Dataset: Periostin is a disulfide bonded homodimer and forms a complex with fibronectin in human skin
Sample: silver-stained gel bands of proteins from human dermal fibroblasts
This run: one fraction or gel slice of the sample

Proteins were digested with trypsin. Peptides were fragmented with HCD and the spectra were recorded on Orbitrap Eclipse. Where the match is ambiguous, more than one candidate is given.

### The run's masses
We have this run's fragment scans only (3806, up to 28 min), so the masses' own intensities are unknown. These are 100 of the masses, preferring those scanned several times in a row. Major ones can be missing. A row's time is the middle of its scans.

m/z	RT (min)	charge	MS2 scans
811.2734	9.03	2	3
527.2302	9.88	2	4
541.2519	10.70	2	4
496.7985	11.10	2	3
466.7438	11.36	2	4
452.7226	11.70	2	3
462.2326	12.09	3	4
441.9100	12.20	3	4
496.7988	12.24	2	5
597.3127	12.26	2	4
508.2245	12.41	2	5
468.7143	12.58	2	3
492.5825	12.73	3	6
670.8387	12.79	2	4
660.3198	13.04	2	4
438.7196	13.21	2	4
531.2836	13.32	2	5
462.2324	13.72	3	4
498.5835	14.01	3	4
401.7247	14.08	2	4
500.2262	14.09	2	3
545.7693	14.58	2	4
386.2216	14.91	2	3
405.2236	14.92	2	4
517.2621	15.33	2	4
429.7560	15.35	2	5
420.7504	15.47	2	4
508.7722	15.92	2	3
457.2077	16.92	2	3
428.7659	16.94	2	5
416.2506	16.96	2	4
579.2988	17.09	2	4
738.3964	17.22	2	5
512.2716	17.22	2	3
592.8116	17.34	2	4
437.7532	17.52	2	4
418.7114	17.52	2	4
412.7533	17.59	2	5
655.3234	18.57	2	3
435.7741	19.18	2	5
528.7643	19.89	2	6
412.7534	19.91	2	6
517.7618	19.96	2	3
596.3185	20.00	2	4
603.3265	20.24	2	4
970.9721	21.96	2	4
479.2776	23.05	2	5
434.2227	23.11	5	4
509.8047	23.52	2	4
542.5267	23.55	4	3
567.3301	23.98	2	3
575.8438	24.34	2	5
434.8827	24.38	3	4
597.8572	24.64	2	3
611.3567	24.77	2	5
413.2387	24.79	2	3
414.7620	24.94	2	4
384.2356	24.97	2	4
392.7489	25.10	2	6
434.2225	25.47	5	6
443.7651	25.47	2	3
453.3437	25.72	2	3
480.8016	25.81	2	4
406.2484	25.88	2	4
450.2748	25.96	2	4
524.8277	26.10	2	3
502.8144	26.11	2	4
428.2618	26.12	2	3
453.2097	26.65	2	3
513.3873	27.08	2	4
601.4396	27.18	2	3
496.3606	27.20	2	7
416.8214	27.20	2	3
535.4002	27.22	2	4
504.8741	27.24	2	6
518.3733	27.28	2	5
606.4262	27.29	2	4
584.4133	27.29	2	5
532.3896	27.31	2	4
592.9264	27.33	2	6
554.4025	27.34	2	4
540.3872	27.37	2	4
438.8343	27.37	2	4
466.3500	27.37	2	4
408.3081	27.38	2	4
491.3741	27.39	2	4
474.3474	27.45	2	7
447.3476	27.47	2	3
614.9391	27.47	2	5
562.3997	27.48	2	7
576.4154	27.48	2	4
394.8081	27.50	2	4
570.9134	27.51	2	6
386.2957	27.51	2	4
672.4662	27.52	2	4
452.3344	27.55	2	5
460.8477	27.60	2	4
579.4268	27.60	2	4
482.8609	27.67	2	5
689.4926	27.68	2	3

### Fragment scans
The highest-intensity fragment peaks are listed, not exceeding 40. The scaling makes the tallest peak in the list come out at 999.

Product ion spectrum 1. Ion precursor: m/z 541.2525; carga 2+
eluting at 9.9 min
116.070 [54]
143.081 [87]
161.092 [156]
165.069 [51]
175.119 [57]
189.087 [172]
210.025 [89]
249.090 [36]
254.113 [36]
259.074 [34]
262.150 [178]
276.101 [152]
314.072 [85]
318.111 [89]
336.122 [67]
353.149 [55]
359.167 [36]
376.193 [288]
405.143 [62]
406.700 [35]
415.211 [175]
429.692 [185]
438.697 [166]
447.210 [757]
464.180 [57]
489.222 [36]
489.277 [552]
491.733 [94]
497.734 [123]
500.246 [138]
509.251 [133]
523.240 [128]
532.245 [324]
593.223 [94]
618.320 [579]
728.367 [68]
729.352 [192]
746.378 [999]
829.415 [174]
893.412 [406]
Best match: STM(ox)QELNSR
Match probability: 0.99
Other contenders: nothing close
Source protein: Keratin, type I cytoskeletal 9 (KRT9, P35527) (or a close relative), a common contaminant
Peak annotations:
y1	175.119
y2	262.150
y3	376.193
y4	489.277
y5	618.320
y6	746.378
y7	893.412
y7(2+)	447.210
y8(2+)	497.734
b2	189.087
b3	336.122
b4	464.180
b5	593.223
y3-17	359.167
y6-18	728.367
y6-17	729.352
y7-64	829.415
y7-64(2+)	415.211
y7-17(2+)	438.697
y8-17(2+)	489.222
b3-18	318.111
a2	161.092
parent-64(2+)	509.251
parent-18(2+)	532.245
int. TM(ox)	249.090
int. M(ox)Q	276.101
int. M(ox)QE	405.143

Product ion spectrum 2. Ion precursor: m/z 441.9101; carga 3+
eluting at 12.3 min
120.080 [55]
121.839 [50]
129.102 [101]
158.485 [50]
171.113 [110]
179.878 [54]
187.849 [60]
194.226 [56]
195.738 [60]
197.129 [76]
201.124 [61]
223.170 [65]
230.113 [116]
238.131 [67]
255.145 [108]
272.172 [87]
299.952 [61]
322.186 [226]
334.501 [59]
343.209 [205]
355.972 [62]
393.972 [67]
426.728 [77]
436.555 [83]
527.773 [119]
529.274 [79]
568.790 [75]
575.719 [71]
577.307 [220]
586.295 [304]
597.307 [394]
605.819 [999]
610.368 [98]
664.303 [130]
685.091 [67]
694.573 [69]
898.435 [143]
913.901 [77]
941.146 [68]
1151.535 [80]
Best match: LGVRPSQGGEAPR
Match probability: 0.99
Other contenders: nothing close
Source protein: Fibronectin (FN1, P02751)
Peak annotations:
y2	272.172
y3	343.209
y5	529.274
y6	586.295
y9	898.435
y10(2+)	527.773
y11(2+)	577.307
y12(2+)	605.819
b2	171.113
b6	610.368
y2-17	255.145
y11-17(2+)	568.790
y12-17(2+)	597.307

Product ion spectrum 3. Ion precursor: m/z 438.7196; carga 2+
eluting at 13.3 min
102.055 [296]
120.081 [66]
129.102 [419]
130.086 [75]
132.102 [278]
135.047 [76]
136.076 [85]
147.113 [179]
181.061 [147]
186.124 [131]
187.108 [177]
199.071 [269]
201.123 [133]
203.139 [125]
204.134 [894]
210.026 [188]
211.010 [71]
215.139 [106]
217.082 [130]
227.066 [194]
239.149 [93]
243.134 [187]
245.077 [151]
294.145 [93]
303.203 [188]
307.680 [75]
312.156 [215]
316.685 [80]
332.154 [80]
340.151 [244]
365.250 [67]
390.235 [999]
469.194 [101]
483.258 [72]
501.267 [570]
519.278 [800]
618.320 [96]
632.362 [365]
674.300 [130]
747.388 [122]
Best match: EDLESVGK
Match probability: 0.99
Other contenders: nothing close
Source protein: Dermcidin (DCD, P81605), a common contaminant
Peak annotations:
y1	147.113
y2	204.134
y3	303.203
y4	390.235
y5	519.278
y6	632.362
y6(2+)	316.685
y7	747.388
b2	245.077
y1-18	129.102
y1-17	130.086
y2-18	186.124
y2-17	187.108
y5-18	501.267
y6-18(2+)	307.680
b2-18	227.066
b3-18	340.151
b4-18	469.194
a1	102.055
a2	217.082
int. LE-28	215.139
int. LE	243.134

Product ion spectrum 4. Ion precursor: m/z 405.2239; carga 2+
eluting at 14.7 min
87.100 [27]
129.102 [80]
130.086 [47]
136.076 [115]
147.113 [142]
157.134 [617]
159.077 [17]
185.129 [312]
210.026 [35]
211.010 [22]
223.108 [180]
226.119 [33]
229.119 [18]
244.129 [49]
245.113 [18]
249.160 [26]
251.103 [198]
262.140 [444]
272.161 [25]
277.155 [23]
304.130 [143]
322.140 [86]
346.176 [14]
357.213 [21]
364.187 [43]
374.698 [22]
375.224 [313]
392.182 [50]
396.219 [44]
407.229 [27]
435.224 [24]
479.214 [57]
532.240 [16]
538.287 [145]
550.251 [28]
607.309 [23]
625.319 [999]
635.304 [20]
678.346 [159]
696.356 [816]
Best match: LASYLDK
Match probability: 0.99
Other contenders: nothing close
Source protein: Keratin, type I cytoskeletal 10 (KRT10, P13645) (or a close relative), a common contaminant
Peak annotations:
y1	147.113
y2	262.140
y3	375.224
y4	538.287
y5	625.319
y6	696.356
b2	185.129
b3	272.161
b4	435.224
y1-18	129.102
y1-17	130.086
y2-18	244.129
y2-17	245.113
y3-18	357.213
y5-18	607.309
y6-18	678.346
a2	157.134
a4	407.229
parent-18(2+)	396.219
int. AS	159.077
int. SY-28	223.108
int. LD	229.119
int. YL-28	249.160
int. SY	251.103
int. YL	277.155
int. ASY-18	304.130
int. ASY	322.140
int. SYL-18	346.176
int. SYL	364.187
int. YLD	392.182
int. SYLD	479.214
Imm-Y	136.076

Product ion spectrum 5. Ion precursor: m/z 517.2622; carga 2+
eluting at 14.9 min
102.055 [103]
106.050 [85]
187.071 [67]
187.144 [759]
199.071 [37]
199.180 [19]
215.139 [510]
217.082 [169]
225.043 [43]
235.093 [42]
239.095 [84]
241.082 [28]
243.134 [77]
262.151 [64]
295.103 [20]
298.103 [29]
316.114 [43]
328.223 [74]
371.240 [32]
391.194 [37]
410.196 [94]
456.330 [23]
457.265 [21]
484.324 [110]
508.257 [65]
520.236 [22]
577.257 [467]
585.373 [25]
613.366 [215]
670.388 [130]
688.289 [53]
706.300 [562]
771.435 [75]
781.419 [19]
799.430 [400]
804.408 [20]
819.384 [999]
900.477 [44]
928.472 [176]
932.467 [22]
Best match: TLLEGEESR
Match probability: 0.99
Other contenders: nothing close
Source protein: Keratin, type II cytoskeletal 1 (KRT1, P04264) (or a close relative), a common contaminant
Peak annotations:
y2	262.151
y3	391.194
y4	520.236
y5	577.257
y6	706.300
y7	819.384
y7(2+)	410.196
y8	932.467
b2	215.139
b3	328.223
b4	457.265
y6-18	688.289
a2	187.144
parent-18(2+)	508.257
int. EG	187.071
int. ES-18	199.071
int. ES	217.082
int. LE	243.134
int. EGE-18	298.103
int. EGE	316.114
Imm-E	102.055

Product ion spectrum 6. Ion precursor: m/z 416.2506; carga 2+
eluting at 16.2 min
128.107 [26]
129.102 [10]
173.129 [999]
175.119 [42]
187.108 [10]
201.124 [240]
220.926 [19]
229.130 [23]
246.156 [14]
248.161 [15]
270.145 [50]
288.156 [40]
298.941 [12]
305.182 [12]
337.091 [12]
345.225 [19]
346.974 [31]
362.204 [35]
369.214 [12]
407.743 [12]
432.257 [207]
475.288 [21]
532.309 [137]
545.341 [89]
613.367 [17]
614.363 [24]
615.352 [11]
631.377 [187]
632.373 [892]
Best match: SLVGLGGTK
Match probability: 0.99
Other contenders: nothing close
Source protein: Keratin, type II cytoskeletal 2 epidermal (KRT2, P35908) (or a close relative), a common contaminant
Peak annotations:
y2	248.161
y3	305.182
y4	362.204
y5	475.288
y6	532.309
y7	631.377
b2	201.124
y1-18	129.102
y3-17	288.156
y7-18	613.367
a2	173.129

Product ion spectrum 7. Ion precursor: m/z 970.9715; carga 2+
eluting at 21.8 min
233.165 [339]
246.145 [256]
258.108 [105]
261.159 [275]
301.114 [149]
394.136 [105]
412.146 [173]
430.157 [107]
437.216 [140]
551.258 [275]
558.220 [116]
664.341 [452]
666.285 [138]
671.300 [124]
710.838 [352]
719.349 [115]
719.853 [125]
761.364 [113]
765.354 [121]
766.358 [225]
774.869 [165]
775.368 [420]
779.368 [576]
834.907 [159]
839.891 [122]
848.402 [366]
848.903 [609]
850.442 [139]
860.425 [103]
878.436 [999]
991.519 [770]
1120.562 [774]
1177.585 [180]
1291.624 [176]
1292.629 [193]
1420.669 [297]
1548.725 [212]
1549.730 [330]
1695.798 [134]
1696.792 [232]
Best match: LGEHNIDVLEGNEQFIN
Match probability: 0.99
Other contenders: nothing close
Source protein: Trypsin (P00761, Sus scrofa), a common contaminant
Peak annotations:
y2	246.145
b4	437.216
b5	551.258
b6	664.341
b7	779.368
b8	878.436
b9	991.519
b10	1120.562
b11	1177.585
b12	1291.624
b13	1420.669
b13(2+)	710.838
b14	1548.725
b14(2+)	774.869
b15	1695.798
b15(2+)	848.402
b7-18	761.364
b8-18	860.425
b14-17(2+)	766.358
b15-17(2+)	839.891
a8	850.442
int. FI-28	233.165
int. EQ	258.108
int. FI	261.159
int. EGN	301.114
int. EGNE	430.157
b15(2+) isotope	848.903
b12 isotope	1292.629
b14 isotope	1549.730
b15 isotope	1696.792

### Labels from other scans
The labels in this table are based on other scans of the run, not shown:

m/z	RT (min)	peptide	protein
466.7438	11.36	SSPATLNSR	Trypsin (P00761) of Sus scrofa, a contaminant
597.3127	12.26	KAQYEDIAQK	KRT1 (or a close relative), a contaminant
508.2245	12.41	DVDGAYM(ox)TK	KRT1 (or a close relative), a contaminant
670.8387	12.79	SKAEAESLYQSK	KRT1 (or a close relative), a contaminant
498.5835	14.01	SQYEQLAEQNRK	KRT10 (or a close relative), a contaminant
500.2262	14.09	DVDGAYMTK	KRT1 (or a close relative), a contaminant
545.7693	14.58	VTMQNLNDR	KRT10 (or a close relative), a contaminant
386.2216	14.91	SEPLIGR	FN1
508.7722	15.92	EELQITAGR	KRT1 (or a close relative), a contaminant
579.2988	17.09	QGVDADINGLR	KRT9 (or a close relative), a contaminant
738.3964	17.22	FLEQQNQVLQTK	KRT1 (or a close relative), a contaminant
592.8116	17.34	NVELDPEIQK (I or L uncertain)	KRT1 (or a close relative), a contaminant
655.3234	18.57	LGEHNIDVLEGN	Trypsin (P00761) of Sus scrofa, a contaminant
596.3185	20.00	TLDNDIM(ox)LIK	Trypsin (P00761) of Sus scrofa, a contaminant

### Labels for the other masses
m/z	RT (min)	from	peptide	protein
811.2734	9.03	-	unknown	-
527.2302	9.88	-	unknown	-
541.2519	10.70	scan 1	STM(ox)QELNSR	KRT9 (or a close relative), a contaminant
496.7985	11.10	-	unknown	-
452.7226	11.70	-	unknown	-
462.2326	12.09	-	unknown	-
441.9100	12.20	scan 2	LGVRPSQGGEAPR	FN1
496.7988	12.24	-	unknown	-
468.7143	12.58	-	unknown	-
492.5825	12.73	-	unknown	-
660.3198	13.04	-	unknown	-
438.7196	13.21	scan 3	EDLESVGK	DCD, a contaminant
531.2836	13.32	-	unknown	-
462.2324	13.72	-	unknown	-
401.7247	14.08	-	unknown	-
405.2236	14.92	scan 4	LASYLDK	KRT10 (or a close relative), a contaminant
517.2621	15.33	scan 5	TLLEGEESR	KRT1 (or a close relative), a contaminant
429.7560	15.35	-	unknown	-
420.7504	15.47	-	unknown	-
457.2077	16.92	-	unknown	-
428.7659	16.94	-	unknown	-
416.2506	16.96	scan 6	SLVGLGGTK	KRT2 (or a close relative), a contaminant
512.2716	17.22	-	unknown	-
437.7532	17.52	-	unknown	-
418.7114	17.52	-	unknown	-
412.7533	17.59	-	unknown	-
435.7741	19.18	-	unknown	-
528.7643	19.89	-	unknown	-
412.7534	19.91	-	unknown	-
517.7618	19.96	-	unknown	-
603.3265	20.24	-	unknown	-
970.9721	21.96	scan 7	LGEHNIDVLEGNEQFIN	Trypsin (P00761) of Sus scrofa, a contaminant
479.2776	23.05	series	likely an ethoxylated polymer, in a series 44.026 Da apart in neutral mass	-
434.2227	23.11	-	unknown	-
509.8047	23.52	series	likely an ethoxylated polymer, in a series 44.026 Da apart in neutral mass	-
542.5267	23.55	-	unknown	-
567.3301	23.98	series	likely an ethoxylated polymer, in a series 44.026 Da apart in neutral mass	-
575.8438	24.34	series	likely an ethoxylated polymer, in a series 44.026 Da apart in neutral mass	-
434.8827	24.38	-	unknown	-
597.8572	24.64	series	likely an ethoxylated polymer, in a series 44.026 Da apart in neutral mass	-
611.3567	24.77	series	likely an ethoxylated polymer, in a series 44.026 Da apart in neutral mass	-
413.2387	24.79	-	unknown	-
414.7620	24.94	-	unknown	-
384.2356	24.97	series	likely an ethoxylated polymer, in a series 44.026 Da apart in neutral mass	-
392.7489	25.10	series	likely an ethoxylated polymer, in a series 44.026 Da apart in neutral mass	-
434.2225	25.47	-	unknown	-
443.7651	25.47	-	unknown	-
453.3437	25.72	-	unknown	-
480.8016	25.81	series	likely an ethoxylated polymer, in a series 44.026 Da apart in neutral mass	-
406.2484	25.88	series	likely an ethoxylated polymer, in a series 44.026 Da apart in neutral mass	-
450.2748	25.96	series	likely an ethoxylated polymer, in a series 44.026 Da apart in neutral mass	-
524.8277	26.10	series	likely an ethoxylated polymer, in a series 44.026 Da apart in neutral mass	-
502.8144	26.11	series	likely an ethoxylated polymer, in a series 44.026 Da apart in neutral mass	-
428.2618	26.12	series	likely an ethoxylated polymer, in a series 44.026 Da apart in neutral mass	-
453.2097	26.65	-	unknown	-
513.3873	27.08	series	likely an ethoxylated polymer, in a series 44.026 Da apart in neutral mass	-
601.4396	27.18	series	likely an ethoxylated polymer, in a series 44.026 Da apart in neutral mass	-
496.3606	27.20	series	likely an ethoxylated polymer, in a series 44.026 Da apart in neutral mass	-
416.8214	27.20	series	likely an ethoxylated polymer, in a series 44.026 Da apart in neutral mass	-
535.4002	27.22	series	likely an ethoxylated polymer, in a series 44.026 Da apart in neutral mass	-
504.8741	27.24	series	likely an ethoxylated polymer, in a series 44.026 Da apart in neutral mass	-
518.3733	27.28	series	likely an ethoxylated polymer, in a series 44.026 Da apart in neutral mass	-
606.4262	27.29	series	likely an ethoxylated polymer, in a series 44.026 Da apart in neutral mass	-
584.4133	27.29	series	likely an ethoxylated polymer, in a series 44.026 Da apart in neutral mass	-
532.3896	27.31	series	likely an ethoxylated polymer, in a series 44.026 Da apart in neutral mass	-
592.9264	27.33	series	likely an ethoxylated polymer, in a series 44.026 Da apart in neutral mass	-
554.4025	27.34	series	likely an ethoxylated polymer, in a series 44.026 Da apart in neutral mass	-
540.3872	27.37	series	likely an ethoxylated polymer, in a series 44.026 Da apart in neutral mass	-
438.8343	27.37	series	likely an ethoxylated polymer, in a series 44.026 Da apart in neutral mass	-
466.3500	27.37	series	likely an ethoxylated polymer, in a series 44.026 Da apart in neutral mass	-
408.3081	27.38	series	likely an ethoxylated polymer, in a series 44.026 Da apart in neutral mass	-
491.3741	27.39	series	likely an ethoxylated polymer, in a series 44.026 Da apart in neutral mass	-
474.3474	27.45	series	likely an ethoxylated polymer, in a series 44.026 Da apart in neutral mass	-
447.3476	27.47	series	likely an ethoxylated polymer, in a series 44.026 Da apart in neutral mass	-
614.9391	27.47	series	likely an ethoxylated polymer, in a series 44.026 Da apart in neutral mass	-
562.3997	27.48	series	likely an ethoxylated polymer, in a series 44.026 Da apart in neutral mass	-
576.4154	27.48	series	likely an ethoxylated polymer, in a series 44.026 Da apart in neutral mass	-
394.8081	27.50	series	likely an ethoxylated polymer, in a series 44.026 Da apart in neutral mass	-
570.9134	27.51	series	likely an ethoxylated polymer, in a series 44.026 Da apart in neutral mass	-
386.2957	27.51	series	likely an ethoxylated polymer, in a series 44.026 Da apart in neutral mass	-
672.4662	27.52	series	likely an ethoxylated polymer, in a series 44.026 Da apart in neutral mass	-
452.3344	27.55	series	likely an ethoxylated polymer, in a series 44.026 Da apart in neutral mass	-
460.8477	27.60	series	likely an ethoxylated polymer, in a series 44.026 Da apart in neutral mass	-
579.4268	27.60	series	likely an ethoxylated polymer, in a series 44.026 Da apart in neutral mass	-
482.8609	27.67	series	likely an ethoxylated polymer, in a series 44.026 Da apart in neutral mass	-
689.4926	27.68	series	likely an ethoxylated polymer, in a series 44.026 Da apart in neutral mass	-

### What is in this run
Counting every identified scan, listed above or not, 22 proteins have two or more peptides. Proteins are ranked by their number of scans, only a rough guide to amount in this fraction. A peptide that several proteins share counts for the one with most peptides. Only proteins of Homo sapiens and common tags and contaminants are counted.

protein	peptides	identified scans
Keratin, type II cytoskeletal 1 (KRT1, P04264), a common contaminant	64	101
Trypsin (P00761, Sus scrofa), a common contaminant	16	80
Keratin, type I cytoskeletal 10 (KRT10, P13645), a common contaminant	37	56
Keratin, type I cytoskeletal 9 (KRT9, P35527), a common contaminant	28	47
Keratin, type II cytoskeletal 2 epidermal (KRT2, P35908), a common contaminant	26	33
Fibronectin (FN1, P02751)	16	18
Keratin, type I cytoskeletal 14 (KRT14, P02533), a common contaminant	11	15
Keratin, type II cytoskeletal 5 (KRT5, P13647), a common contaminant	13	14
Keratin, type I cytoskeletal 16 (KRT16, P08779), a common contaminant	8	12
Dermcidin (DCD, P81605), a common contaminant	6	9
Periostin (POSTN, Q15063)	7	8
Keratin, type II cytoskeletal 6B (KRT6B, P04259), a common contaminant	7	7
Actin, cytoplasmic 2 (ACTG1, P63261) (or a close relative)	3	3
Keratin, type II cytoskeletal 6A (KRT6A, P02538), a common contaminant	3	3
Latent-transforming growth factor beta-binding protein 2 (LTBP2, Q14767)	3	3
Desmoglein-1 (DSG1, Q02413), a common contaminant	3	3
Beta-lactoglobulin (LGB, P02754, Bos taurus), a common contaminant	3	3
Calmodulin-like protein 5 (CALML5, Q9NZT1), a common contaminant	2	2
Corneodesmosin (CDSN, Q15517), a common contaminant	2	2
Albumin (ALB, P02769, Bos taurus), a common contaminant	2	2
Alpha-2-macroglobulin (A2M, Q7SIH1, Bos taurus), a common contaminant	2	2
Beta-casein (CSN2, P02666, Bos taurus), a common contaminant	2	2